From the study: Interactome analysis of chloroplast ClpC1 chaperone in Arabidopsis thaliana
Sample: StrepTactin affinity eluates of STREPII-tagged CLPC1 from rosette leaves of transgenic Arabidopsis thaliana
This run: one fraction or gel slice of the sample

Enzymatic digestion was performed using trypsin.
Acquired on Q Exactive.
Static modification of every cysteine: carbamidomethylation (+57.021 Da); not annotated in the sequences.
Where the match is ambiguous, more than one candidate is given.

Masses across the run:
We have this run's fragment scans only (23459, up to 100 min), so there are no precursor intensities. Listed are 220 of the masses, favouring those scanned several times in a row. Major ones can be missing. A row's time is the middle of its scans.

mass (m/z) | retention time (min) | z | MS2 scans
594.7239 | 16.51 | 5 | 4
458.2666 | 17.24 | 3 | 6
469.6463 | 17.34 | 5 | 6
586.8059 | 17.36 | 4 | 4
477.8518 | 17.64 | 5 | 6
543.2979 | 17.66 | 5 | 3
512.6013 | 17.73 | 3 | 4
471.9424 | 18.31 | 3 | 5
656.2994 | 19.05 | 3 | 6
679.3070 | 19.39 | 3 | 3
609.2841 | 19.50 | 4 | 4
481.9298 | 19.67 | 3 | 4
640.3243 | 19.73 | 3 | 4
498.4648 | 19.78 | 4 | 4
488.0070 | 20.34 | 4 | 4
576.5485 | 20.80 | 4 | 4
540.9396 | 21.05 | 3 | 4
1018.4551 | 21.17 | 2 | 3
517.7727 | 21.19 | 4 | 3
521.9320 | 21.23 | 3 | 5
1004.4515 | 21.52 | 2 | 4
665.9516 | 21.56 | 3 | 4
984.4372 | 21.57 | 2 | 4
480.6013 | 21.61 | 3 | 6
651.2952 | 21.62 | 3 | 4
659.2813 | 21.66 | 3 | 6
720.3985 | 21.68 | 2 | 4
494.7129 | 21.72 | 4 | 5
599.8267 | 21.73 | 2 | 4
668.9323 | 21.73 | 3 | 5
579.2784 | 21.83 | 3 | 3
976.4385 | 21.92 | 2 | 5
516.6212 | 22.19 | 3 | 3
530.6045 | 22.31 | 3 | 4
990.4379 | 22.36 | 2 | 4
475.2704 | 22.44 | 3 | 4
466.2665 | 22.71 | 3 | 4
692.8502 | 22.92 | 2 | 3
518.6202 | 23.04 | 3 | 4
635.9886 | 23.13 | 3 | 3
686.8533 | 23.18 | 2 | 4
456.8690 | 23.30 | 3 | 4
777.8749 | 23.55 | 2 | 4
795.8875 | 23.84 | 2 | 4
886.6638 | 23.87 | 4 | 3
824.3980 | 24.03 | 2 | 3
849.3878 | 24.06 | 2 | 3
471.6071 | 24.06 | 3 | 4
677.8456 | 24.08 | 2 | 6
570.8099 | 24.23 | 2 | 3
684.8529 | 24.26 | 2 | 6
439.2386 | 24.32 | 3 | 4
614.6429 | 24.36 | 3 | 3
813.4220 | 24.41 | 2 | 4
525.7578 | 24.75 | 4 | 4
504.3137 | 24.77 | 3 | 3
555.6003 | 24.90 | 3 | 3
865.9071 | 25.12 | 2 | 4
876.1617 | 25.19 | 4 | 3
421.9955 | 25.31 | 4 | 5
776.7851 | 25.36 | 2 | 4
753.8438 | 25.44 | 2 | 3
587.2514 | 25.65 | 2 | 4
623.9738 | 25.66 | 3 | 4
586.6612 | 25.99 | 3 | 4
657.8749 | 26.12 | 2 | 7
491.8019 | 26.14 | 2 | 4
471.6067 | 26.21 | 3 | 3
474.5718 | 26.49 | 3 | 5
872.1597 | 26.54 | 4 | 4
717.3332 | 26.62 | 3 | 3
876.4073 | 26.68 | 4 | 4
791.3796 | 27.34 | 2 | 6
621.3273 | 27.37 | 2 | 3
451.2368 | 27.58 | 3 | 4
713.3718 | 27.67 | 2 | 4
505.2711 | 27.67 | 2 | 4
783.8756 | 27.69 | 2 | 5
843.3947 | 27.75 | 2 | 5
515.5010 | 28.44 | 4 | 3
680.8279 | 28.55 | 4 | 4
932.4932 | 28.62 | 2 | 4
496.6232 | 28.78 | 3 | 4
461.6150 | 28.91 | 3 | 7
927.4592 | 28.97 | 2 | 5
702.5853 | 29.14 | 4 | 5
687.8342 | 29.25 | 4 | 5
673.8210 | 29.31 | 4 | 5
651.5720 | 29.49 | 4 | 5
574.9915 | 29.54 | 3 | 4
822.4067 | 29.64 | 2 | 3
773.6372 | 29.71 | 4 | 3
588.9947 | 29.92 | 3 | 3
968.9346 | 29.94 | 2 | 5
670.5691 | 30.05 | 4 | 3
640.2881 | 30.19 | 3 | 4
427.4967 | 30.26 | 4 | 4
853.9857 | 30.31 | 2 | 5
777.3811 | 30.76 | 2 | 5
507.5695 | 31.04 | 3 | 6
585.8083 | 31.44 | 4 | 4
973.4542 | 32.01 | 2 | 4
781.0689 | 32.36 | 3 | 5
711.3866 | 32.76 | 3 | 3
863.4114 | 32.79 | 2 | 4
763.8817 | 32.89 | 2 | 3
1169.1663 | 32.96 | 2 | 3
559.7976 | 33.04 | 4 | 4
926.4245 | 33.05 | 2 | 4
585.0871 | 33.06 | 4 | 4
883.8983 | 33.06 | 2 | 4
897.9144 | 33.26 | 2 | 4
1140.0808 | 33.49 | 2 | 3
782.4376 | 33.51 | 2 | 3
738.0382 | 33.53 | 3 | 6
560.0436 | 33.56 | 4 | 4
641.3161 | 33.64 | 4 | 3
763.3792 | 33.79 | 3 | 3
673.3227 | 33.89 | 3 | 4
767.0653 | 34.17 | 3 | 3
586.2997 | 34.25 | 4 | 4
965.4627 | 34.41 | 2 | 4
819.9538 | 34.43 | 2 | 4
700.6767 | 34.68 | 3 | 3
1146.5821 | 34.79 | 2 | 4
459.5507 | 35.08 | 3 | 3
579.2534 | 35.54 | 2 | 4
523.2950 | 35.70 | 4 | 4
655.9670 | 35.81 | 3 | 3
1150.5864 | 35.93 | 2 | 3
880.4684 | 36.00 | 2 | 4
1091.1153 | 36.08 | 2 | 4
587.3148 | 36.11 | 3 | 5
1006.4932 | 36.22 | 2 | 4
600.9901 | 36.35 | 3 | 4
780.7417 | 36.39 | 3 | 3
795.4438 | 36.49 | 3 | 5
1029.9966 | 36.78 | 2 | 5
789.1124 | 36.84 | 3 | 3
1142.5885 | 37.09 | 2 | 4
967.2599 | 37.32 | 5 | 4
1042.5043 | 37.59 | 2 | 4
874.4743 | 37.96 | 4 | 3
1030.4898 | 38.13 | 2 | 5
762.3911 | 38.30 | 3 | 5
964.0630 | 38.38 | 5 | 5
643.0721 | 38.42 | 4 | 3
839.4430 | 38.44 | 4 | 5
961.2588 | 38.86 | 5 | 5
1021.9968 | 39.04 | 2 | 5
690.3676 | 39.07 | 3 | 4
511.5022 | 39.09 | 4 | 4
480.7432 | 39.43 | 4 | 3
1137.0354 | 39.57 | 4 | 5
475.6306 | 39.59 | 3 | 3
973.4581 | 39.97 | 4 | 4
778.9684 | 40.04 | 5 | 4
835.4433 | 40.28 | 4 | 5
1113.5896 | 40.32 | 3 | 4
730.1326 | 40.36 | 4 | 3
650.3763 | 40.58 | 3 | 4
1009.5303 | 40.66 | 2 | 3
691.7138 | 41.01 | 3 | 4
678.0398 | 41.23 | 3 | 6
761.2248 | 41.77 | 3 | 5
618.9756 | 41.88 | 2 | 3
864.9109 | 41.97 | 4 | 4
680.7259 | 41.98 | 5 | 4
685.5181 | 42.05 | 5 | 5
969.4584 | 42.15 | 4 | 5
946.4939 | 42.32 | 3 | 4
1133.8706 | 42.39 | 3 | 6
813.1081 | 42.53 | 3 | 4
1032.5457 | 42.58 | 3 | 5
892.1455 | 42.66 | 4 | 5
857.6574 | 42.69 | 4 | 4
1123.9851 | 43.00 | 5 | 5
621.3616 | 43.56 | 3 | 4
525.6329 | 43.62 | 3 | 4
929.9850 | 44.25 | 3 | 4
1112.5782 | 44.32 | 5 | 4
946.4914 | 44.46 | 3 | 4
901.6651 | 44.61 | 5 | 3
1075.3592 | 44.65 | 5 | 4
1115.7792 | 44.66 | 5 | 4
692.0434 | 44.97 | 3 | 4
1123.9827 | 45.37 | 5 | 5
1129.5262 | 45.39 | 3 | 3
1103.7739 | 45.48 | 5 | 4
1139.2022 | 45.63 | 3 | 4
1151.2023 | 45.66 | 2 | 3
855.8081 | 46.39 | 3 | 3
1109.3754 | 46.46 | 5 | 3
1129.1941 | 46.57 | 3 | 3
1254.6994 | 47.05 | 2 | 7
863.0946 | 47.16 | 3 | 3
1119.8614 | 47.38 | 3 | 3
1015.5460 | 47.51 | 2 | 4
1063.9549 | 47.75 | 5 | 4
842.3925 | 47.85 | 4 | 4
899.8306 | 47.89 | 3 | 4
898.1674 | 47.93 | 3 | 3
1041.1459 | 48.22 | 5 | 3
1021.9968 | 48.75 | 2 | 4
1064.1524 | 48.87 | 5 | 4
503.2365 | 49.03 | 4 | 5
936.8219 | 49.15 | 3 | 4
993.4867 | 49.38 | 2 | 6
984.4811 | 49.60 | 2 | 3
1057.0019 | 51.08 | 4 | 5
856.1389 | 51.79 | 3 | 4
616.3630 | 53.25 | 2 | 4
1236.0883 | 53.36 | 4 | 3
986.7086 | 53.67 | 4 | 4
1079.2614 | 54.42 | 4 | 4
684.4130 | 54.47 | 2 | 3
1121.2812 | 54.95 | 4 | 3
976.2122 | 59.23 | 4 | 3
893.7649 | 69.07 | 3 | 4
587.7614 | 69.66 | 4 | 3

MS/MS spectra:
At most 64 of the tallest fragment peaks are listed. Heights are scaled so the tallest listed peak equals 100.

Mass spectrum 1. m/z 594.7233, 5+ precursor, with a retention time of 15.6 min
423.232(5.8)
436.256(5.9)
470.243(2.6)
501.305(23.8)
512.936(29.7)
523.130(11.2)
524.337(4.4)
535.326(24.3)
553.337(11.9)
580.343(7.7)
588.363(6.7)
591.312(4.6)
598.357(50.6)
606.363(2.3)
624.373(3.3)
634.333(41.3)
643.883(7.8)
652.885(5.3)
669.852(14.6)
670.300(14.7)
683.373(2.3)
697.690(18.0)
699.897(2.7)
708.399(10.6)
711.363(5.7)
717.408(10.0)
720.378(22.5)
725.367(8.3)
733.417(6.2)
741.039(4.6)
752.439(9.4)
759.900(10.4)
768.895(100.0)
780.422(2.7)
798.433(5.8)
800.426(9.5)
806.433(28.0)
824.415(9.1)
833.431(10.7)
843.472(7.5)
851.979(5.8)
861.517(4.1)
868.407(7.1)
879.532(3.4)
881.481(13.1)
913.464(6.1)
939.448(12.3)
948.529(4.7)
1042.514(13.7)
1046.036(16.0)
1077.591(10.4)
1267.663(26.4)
Possible peptides:
* EVKPVPTKPVTQEPTAPKEDEAPPKEK: 0.90
Protein: Protein TIC 62, chloroplastic (TIC62, Q8H0U5)
Peak identities: y4 at 501.305, y5 at 598.357, y7 at 798.433, y8 at 913.464, y9 at 1042.514, y11 at 1267.663, y11 2+ at 634.333, y12 2+ at 669.852, y13 2+ at 720.378, y14 2+ at 768.895, y14 3+ at 512.936, y15 2+ at 833.431, y19 2+ at 1046.036, y19 3+ at 697.690, y22 3+ at 806.433, b5 at 553.337, b8 at 879.532, b12 2+ at 652.885, b13 2+ at 717.408, b16 2+ at 851.979, y5-H2O at 580.343, y7-H2O at 780.422, y13-H2O 2+ at 711.363, y14-H2O 2+ at 759.900, y15-H2O 2+ at 824.415, b4-H2O at 436.256, b5-H2O at 535.326, b7-H2O at 733.417, b8-H2O at 861.517, b12-H2O 2+ at 643.883, b13-H2O 2+ at 708.399, b16-NH3 2+ at 843.472, b20-H2O 2+ at 1077.591, parent-NH3 5+ at 591.312, int PTKPVT at 624.373

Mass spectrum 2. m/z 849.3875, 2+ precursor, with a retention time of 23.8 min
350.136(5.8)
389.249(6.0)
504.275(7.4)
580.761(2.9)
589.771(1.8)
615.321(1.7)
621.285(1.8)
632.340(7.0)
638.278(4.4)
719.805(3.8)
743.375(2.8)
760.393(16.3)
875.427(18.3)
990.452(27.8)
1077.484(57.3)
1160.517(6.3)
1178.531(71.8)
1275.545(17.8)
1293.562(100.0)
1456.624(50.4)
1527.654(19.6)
Possible peptides:
* GLAYDTSDDQQDITR: 0.99
Protein: Ribulose bisphosphate carboxylase/oxygenase activase, chloroplastic (RCA, P10896)
Peak identities: y3 at 389.249, y4 at 504.275, y5 at 632.340, y6 at 760.393, y7 at 875.427, y8 at 990.452, y9 at 1077.484, y10 at 1178.531, y10 2+ at 589.771, y11 at 1293.562, y12 at 1456.624, y13 at 1527.654, b6 at 621.285, y5-NH3 at 615.321, y6-NH3 at 743.375, y10-H2O at 1160.517, y10-H2O 2+ at 580.761, y11-H2O at 1275.545, y11-H2O 2+ at 638.278, y12-H2O 2+ at 719.805, int AYD at 350.136

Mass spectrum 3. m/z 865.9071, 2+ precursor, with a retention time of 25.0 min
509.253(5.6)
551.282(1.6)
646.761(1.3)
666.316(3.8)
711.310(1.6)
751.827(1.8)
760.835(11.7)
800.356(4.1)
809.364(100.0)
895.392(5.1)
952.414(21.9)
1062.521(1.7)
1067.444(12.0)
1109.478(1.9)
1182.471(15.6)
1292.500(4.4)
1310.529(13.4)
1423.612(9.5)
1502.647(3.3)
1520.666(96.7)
Possible peptides:
* LPPLQDDGPSSDNYGR: 0.99
Protein: DEAD-box ATP-dependent RNA helicase 3, chloroplastic (RH3, Q8L7S8)
Peak identities: y4 at 509.253, y6 at 711.310, y8 at 895.392, y9 at 952.414, y10 at 1067.444, y11 at 1182.471, y12 at 1310.529, y13 at 1423.612, y14 at 1520.666, y14 2+ at 760.835, y15 2+ at 809.364, y12-H2O 2+ at 646.761, y14-H2O at 1502.647, y14-H2O 2+ at 751.827, y15-H2O 2+ at 800.356, int PPLQD at 551.282, int PPLQDD at 666.316

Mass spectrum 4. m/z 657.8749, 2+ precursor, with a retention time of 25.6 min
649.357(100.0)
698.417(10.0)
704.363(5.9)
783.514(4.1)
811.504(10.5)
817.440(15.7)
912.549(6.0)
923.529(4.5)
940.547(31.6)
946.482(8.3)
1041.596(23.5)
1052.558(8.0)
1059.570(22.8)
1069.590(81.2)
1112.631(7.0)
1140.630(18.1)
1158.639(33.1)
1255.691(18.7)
Possible peptides:
* RVLELSLEEAR: 0.99
Protein: Chaperone protein ClpC1, chloroplastic (CLPC1, Q9FI56) (or a close relative)
Peak identities: y6 at 704.363, y7 at 817.440, y8 at 946.482, y9 at 1059.570, y10 at 1158.639, b6 at 698.417, b7 at 811.504, b8 at 940.547, b9 at 1069.590, b10 at 1140.630, b8-NH3 at 923.529, b9-NH3 at 1052.558, a7 at 783.514, a8 at 912.549, a9 at 1041.596, a10 at 1112.631, parent-NH3 2+ at 649.357

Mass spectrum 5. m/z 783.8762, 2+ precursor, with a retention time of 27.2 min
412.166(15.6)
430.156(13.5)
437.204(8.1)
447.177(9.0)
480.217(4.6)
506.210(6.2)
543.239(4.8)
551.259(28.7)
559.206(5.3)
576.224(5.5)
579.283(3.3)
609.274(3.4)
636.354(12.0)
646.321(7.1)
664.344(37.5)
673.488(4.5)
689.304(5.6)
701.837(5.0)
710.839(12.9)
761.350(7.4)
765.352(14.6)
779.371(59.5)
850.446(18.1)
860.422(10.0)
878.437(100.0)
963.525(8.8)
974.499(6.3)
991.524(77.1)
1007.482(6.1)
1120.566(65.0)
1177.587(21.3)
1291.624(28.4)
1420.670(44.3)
Possible peptides:
* LGEHNIDVLEGNEQ: 0.99
Protein: Trypsin (P00761, Sus scrofa), a common contaminant
Peak identities: y4 at 447.177, y5 at 576.224, y6 at 689.304, b5 at 551.259, b6 at 664.344, b7 at 779.371, b8 at 878.437, b9 at 991.524, b10 at 1120.566, b11 at 1177.587, b12 at 1291.624, b12 2+ at 646.321, b13 at 1420.670, b13 2+ at 710.839, y4-NH3 at 430.156, y5-NH3 at 559.206, b7-H2O at 761.350, b8-H2O at 860.422, b9-NH3 at 974.499, b13-H2O 2+ at 701.837, a8 at 850.446, a9 at 963.525, int HNID at 480.217

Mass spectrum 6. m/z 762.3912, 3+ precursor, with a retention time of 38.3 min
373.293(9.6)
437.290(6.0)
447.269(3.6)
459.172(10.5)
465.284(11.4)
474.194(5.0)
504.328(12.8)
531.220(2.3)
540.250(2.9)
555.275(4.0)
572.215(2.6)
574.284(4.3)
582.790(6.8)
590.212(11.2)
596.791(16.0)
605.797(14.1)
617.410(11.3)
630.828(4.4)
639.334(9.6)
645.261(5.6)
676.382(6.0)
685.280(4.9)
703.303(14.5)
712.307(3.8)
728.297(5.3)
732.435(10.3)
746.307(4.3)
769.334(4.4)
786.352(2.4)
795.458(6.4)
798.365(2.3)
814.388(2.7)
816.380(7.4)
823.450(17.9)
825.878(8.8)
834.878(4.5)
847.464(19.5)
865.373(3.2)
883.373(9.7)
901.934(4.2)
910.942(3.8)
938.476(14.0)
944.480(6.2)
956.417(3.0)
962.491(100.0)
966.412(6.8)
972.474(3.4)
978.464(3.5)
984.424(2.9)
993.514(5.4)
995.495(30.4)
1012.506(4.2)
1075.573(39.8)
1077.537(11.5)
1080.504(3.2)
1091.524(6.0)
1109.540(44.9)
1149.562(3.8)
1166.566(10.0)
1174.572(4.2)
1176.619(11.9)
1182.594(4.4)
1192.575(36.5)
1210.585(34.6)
Possible peptides:
* VEESSMPVLHTLDIRDCRK: 0.25
* something unlisted: 0.75
Protein: Probable disease resistance protein RDL6 (RDL6, P0DI18), if the peptide is right
Peak identities: y6 at 847.464, y7 at 962.491, y8 at 1075.573, y9 at 1176.619, b9 at 972.474, b10 at 1109.540, b10 2+ at 555.275, b11 at 1210.585, b11 2+ at 605.797, y7-H2O at 944.480, b6-H2O at 645.261, b10-H2O at 1091.524, b11-H2O at 1192.575, b11-H2O 2+ at 596.791, a11 at 1182.594, int LHTL at 465.284

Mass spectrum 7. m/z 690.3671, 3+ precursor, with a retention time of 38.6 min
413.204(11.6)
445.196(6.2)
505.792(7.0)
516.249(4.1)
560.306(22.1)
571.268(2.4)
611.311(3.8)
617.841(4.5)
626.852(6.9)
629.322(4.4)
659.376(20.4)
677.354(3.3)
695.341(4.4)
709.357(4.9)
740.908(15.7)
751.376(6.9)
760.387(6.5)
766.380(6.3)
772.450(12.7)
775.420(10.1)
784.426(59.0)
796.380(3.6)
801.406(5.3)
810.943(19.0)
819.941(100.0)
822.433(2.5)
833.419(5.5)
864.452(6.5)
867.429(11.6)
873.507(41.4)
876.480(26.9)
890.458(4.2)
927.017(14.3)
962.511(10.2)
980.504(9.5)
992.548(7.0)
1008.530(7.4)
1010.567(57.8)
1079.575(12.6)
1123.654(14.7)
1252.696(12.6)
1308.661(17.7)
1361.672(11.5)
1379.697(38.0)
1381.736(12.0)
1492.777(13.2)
Possible peptides:
* DTTLASVEELHTLVGGADIK: 0.99
Protein: Brefeldin A-inhibited guanine nucleotide-exchange protein 5 (BIG5, F4IXW2)
Peak identities: y6 at 560.306, y7 at 659.376, y9 at 873.507, y10 at 1010.567, y10 2+ at 505.792, y11 at 1123.654, y12 at 1252.696, y12 2+ at 626.852, y13 at 1381.736, y14 2+ at 740.908, y15 2+ at 784.426, y16 2+ at 819.941, y17 2+ at 876.480, y18 2+ at 927.017, y10-H2O at 992.548, y12-H2O 2+ at 617.841, y15-H2O 2+ at 775.420, y16-H2O 2+ at 810.943, b4-H2O at 413.204, b6-H2O at 571.268, int SVEE at 445.196

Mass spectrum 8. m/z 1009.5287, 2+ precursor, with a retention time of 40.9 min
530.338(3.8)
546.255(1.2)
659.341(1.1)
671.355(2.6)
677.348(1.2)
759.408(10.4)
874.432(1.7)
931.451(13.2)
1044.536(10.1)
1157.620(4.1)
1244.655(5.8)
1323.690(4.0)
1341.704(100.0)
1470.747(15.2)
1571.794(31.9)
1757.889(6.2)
Possible peptides:
* FLSVTEPSLLGDGGDLEIR: 0.99
Protein: Heat shock protein 90-5, chloroplastic (HSP90-5, Q9SIF2)
Peak identities: y4 at 530.338, y7 at 759.408, y8 at 874.432, y9 at 931.451, y10 at 1044.536, y11 at 1157.620, y12 at 1244.655, y13 at 1341.704, y13 2+ at 671.355, y14 at 1470.747, y15 at 1571.794, y17 at 1757.889, b6 at 677.348, y13-H2O at 1323.690, b6-H2O at 659.341

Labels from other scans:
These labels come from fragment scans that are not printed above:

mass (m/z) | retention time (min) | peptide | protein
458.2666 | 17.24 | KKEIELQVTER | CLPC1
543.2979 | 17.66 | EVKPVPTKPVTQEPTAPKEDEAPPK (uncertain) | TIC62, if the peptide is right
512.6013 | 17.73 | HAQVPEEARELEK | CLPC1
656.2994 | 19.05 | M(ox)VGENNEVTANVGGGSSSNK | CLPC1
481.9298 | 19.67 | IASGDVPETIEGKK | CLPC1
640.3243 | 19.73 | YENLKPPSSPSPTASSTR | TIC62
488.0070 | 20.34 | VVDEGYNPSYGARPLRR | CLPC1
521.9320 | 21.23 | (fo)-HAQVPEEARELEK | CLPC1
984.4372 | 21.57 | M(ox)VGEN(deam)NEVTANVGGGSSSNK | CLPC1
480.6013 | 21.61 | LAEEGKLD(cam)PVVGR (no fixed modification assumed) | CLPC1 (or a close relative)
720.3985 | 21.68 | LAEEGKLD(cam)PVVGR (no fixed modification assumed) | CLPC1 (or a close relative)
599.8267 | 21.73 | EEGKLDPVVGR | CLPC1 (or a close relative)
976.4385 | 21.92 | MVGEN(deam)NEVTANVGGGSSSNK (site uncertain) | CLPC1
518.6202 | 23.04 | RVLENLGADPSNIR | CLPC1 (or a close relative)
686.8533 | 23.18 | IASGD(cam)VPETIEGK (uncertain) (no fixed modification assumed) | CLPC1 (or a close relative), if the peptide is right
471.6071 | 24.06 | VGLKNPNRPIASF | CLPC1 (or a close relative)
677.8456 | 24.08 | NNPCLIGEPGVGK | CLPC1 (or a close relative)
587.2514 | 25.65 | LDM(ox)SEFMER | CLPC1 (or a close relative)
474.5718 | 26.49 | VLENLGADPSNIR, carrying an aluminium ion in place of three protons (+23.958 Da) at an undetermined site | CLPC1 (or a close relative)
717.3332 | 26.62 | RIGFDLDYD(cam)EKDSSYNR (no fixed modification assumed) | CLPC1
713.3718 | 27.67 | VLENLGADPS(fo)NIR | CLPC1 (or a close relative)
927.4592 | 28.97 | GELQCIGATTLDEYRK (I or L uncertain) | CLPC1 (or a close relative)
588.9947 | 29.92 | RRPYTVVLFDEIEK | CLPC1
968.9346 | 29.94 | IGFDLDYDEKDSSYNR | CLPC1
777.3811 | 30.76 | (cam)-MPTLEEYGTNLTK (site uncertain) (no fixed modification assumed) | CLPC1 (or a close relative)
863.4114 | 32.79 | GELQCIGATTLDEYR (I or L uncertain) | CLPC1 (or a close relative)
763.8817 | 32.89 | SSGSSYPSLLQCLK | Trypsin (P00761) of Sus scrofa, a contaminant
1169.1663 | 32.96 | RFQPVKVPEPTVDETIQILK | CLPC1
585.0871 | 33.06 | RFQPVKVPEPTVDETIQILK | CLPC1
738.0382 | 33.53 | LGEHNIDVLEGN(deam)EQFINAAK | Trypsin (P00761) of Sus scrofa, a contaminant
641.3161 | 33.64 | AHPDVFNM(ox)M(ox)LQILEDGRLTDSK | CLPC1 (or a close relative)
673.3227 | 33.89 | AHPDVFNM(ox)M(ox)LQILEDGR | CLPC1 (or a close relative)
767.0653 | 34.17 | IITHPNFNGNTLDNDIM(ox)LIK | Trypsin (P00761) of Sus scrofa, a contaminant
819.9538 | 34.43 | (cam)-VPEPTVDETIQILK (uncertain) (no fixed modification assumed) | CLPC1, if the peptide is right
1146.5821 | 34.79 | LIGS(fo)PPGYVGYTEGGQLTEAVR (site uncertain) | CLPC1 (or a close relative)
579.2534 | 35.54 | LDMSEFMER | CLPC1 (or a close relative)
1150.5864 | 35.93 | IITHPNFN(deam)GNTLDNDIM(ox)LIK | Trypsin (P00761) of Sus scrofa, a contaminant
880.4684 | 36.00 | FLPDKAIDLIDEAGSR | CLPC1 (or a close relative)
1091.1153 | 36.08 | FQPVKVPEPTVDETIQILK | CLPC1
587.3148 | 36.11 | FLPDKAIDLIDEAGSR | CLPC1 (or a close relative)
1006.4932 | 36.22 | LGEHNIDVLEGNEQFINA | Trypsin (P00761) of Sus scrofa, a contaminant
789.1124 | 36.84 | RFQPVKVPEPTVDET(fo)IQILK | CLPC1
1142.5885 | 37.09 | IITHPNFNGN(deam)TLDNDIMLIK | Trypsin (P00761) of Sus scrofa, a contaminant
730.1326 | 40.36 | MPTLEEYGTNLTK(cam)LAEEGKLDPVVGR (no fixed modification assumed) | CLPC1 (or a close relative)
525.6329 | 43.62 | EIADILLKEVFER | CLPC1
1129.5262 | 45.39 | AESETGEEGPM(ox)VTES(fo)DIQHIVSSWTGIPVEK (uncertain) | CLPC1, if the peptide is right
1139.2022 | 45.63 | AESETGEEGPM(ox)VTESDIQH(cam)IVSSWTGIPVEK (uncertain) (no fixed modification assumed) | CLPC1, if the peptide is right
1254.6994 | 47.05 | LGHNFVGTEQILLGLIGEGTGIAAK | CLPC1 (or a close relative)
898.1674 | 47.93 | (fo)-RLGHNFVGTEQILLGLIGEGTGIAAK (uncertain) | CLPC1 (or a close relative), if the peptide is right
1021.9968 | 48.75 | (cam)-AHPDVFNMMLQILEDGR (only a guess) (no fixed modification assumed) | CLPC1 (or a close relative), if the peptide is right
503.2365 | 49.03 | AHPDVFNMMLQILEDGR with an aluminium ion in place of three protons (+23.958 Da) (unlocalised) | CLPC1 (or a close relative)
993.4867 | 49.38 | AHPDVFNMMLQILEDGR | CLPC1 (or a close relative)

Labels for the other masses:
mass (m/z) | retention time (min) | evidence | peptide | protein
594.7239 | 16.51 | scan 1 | EVKPVPTKPVTQEPTAPKEDEAPPKEK | TIC62
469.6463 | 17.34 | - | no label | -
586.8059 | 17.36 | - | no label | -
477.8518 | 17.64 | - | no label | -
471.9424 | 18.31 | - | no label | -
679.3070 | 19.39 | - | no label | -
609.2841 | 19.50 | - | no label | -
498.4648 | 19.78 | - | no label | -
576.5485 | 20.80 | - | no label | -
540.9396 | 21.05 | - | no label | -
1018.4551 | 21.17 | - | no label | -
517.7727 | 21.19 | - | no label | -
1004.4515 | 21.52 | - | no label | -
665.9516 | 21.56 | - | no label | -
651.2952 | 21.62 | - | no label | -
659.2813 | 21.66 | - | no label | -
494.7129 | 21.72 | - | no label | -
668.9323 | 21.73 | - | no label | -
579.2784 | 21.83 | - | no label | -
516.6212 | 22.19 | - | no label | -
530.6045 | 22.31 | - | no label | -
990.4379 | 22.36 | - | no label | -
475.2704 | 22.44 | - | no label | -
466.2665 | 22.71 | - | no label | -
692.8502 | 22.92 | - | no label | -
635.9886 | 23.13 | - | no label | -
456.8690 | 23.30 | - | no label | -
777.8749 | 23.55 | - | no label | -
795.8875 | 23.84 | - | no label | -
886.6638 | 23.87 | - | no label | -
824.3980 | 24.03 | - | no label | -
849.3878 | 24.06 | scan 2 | GLAYDTSDDQQDITR | RCA
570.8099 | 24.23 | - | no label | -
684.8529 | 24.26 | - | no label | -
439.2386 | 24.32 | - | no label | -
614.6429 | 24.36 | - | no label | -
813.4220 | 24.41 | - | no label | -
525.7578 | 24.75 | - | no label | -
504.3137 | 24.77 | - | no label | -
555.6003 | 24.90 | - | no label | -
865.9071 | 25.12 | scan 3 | LPPLQDDGPSSDNYGR | RH3
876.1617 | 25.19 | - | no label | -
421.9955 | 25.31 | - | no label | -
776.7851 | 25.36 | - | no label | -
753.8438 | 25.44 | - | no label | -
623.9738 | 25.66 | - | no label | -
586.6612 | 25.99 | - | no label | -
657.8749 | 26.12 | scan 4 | RVLELSLEEAR | CLPC1 (or a close relative)
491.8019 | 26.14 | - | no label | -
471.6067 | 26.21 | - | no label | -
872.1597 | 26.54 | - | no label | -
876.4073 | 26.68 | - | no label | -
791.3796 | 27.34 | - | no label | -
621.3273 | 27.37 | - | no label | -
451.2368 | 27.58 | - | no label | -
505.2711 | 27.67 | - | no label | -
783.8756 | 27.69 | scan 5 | LGEHNIDVLEGNEQ | Trypsin (P00761) of Sus scrofa, a contaminant
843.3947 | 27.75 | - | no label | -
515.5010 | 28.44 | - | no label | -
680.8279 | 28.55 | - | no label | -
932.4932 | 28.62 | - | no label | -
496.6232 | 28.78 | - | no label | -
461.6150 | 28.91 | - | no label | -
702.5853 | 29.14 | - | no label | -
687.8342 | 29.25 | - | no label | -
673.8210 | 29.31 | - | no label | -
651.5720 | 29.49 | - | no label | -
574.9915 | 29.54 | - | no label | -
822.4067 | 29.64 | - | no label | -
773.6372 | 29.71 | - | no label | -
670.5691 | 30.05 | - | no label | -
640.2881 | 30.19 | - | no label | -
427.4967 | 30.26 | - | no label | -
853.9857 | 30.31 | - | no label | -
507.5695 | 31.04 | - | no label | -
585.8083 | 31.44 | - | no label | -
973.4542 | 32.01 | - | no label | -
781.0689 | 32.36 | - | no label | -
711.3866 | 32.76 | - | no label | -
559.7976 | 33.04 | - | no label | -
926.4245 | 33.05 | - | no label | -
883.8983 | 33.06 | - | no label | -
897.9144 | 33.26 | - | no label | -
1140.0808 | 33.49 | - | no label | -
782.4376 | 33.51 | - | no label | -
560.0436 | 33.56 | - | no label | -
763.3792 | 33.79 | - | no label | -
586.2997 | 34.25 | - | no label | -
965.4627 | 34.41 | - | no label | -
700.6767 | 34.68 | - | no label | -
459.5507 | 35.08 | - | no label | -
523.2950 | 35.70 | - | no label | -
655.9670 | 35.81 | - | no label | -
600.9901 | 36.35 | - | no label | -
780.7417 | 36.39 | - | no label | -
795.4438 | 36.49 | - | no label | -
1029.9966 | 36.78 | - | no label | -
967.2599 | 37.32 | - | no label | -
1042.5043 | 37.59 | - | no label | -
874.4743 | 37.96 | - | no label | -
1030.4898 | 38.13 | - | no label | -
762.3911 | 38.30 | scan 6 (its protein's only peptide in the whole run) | VEESSMPVLHTLDIRDCRK (only a guess) | RDL6, if the peptide is right (rests on one peptide)
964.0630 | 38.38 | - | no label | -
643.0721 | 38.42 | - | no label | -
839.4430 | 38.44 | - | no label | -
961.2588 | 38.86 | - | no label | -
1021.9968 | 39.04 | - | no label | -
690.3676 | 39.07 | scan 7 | DTTLASVEELHTLVGGADIK | BIG5
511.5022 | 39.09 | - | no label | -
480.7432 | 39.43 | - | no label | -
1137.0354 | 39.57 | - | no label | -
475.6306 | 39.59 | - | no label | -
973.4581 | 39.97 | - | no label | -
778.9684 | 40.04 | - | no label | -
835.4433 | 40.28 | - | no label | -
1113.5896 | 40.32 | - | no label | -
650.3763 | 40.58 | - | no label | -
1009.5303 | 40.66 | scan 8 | FLSVTEPSLLGDGGDLEIR | HSP90-5
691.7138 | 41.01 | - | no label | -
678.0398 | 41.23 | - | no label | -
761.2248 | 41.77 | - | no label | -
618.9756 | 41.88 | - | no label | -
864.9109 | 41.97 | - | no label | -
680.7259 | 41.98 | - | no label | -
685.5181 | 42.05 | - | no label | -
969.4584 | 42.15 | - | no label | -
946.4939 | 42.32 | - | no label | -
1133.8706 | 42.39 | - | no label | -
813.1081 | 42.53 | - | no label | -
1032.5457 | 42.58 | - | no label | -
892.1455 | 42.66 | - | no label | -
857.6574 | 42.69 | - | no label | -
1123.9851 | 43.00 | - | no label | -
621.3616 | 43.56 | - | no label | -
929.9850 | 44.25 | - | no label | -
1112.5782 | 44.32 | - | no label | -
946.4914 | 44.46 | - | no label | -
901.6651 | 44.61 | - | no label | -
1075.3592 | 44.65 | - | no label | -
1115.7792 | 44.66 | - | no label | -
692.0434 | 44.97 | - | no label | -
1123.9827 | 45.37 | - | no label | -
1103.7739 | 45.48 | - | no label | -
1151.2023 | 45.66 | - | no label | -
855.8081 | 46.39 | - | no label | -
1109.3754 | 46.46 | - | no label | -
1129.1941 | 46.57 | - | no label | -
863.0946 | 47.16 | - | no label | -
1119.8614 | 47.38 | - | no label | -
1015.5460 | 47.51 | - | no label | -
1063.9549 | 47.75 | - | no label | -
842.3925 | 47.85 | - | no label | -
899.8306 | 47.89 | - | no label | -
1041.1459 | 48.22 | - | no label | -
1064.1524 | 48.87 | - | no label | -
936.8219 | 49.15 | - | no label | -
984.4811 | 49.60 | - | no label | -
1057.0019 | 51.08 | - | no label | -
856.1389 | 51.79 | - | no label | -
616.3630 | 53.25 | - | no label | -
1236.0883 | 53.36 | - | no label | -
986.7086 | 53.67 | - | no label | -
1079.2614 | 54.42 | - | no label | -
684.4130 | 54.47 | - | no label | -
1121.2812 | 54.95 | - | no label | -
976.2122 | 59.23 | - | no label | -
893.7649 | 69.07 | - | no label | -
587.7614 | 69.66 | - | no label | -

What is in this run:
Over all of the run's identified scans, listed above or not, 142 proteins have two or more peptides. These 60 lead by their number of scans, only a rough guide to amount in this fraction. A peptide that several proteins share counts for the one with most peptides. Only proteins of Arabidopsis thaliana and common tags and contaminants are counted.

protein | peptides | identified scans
Chaperone protein ClpC1, chloroplastic (CLPC1, Q9FI56) | 225 | 4787
Trypsin (P00761, Sus scrofa), a common contaminant | 27 | 174
Elongation factor 2 (LOS1, Q9ASR1) | 29 | 54
Heat shock protein 90-5, chloroplastic (HSP90-5, Q9SIF2) | 29 | 46
Heat shock protein 90-2 (HSP90-2, P55737) | 24 | 39
Chaperone protein ClpC2, chloroplastic (CLPC2, Q9SXJ7) | 13 | 31
Ribulose bisphosphate carboxylase/oxygenase activase, chloroplastic (RCA, P10896) | 17 | 28
26S proteasome non-ATPase regulatory subunit 2 homolog A (RPN1A, Q9SIV2) | 14 | 28
5-methyltetrahydropteroyltriglutamate--homocysteine methyltransferase 1 (MS1, O50008) | 19 | 24
Chaperone protein ClpD, chloroplastic (CLPD, P42762) | 17 | 24
Lipoxygenase 2, chloroplastic (LOX2, P38418) | 17 | 23
Acetyl-coenzyme A carboxylase carboxyl transferase subunit alpha, chloroplastic (CAC3, Q9LD43) | 18 | 22
Heat shock 70 kDa protein 6, chloroplastic (HSP70-6, Q9STW6) | 15 | 21
Alpha-glucan phosphorylase 2, cytosolic (PHS2, Q9SD76) | 20 | 20
DEAD-box ATP-dependent RNA helicase 3, chloroplastic (RH3, Q8L7S8) | 12 | 17
Alpha-amylase 3, chloroplastic (AMY3, Q94A41) | 11 | 16
Cell division control protein 48 homolog A (CDC48A, P54609) | 14 | 15
Patellin-1 (PATL1, Q56WK6) | 13 | 15
Subtilisin-like protease SBT1.8 (SBT1.8, Q9ZUF6) | 11 | 15
Elongation factor G, chloroplastic (CPEFG, Q9SI75) | 12 | 14
Transketolase-1, chloroplastic (TKL-1, Q8RWV0) | 11 | 14
Subtilisin-like protease SBT1.7 (SBT1.7, O65351) | 9 | 14
Protein TIC 62, chloroplastic (TIC62, Q8H0U5) | 7 | 14
Coatomer subunit gamma (At4g34450, Q0WW26) | 10 | 12
Keratin, type II cytoskeletal 1 (KRT1, P04264, Homo sapiens), a common contaminant | 9 | 11
ATP synthase subunit alpha, chloroplastic (atpA, P56757) | 7 | 11
phosphoglucomutase (alpha-D-glucose-1,6-bisphosphate-dependent) (AT9943_LOCUS2029, A0A7G2DSK9) | 9 | 10
Heat shock protein 90-6, mitochondrial (HSP90-6, F4JFN3) | 9 | 9
Ribulose bisphosphate carboxylase large chain (rbcL, O03042) | 8 | 9
4-hydroxy-3-methylbut-2-en-1-yl diphosphate synthase (ferredoxin), chloroplastic (ISPG, F4K0E8) | 8 | 9
Heat shock 70 kDa protein 7, chloroplastic (HSP70-7, Q9LTX9) | 6 | 9
Chaperone protein ClpB3, chloroplastic (CLPB3, Q9LF37) | 8 | 8
2-oxoglutarate dehydrogenase, mitochondrial (At3g55410, F4IWV2) | 8 | 8
Actin-7 (ACT7, P53492) | 7 | 8
Delta-1-pyrroline-5-carboxylate synthase A (P5CSA, P54887) | 7 | 8
Keratin, type I cytoskeletal 10 (KRT10, P13645, Homo sapiens), a common contaminant | 7 | 8
Alanine-tRNA ligase, putative (DUF760) (At1g48450, Q9LP80) | 7 | 8
Eukaryotic initiation factor 4A-1 (EIF4A1, P41376) | 6 | 8
26S proteasome non-ATPase regulatory subunit 1 homolog A (RPN2A, O48844) | 6 | 8
Elongation factor Tu, chloroplastic (TUFA, P17745) | 4 | 8
Protein TIC110, chloroplastic (TIC110, Q8LPR9) | 7 | 7
Importin subunit beta-1 (KPNB1, Q9FJD4) | 7 | 7
Sucrose synthase 1 (SUS1, P49040) | 7 | 7
Protein EXECUTER 1, chloroplastic (EX1, Q93YW0) | 6 | 7
Endoplasmin homolog (HSP90-7, Q9STX5) | 6 | 7
AT5G66420 protein (At5g66420, Q9FJZ7) | 6 | 7
Glyceraldehyde-3-phosphate dehydrogenase GAPA1, chloroplastic (GAPA1, P25856) | 4 | 7
N-terminal acetyltransferase A complex auxiliary subunit NAA15 (NAA15, Q8VZM1) | 6 | 6
Glyceraldehyde-3-phosphate dehydrogenase GAPC2, cytosolic (GAPC2, Q9FX54) | 6 | 6
Magnesium-chelatase subunit ChlD, chloroplastic (CHLD, Q9SJE1) | 6 | 6
At4g22010 (SKS4, O65449) | 6 | 6
DNA gyrase subunit A, chloroplastic/mitochondrial (GYRA, Q9CAF6) | 5 | 6
ATP-dependent DNA helicase At3g02060, chloroplastic (At3g02060, F4JFJ3) | 5 | 6
Chaperonin 60 subunit beta 1, chloroplastic (CPN60B1, P21240) | 5 | 6
Protein translocase subunit SECA1, chloroplastic (SECA1, Q9SYI0) | 5 | 6
Maltase (AT9943_LOCUS18913, A0A7G2FDZ4) | 5 | 6
T6K12.12 protein (T6K12.12, Q9M8Y2) | 5 | 6
DEAD-box ATP-dependent RNA helicase 37 (RH37, Q84W89) | 4 | 6
Tubulin beta-4 chain (TUBB4, P24636) (or a close relative) | 5 | 5
Coatomer subunit beta-1 (At4g31480, Q9SV21) (or a close relative) | 5 | 5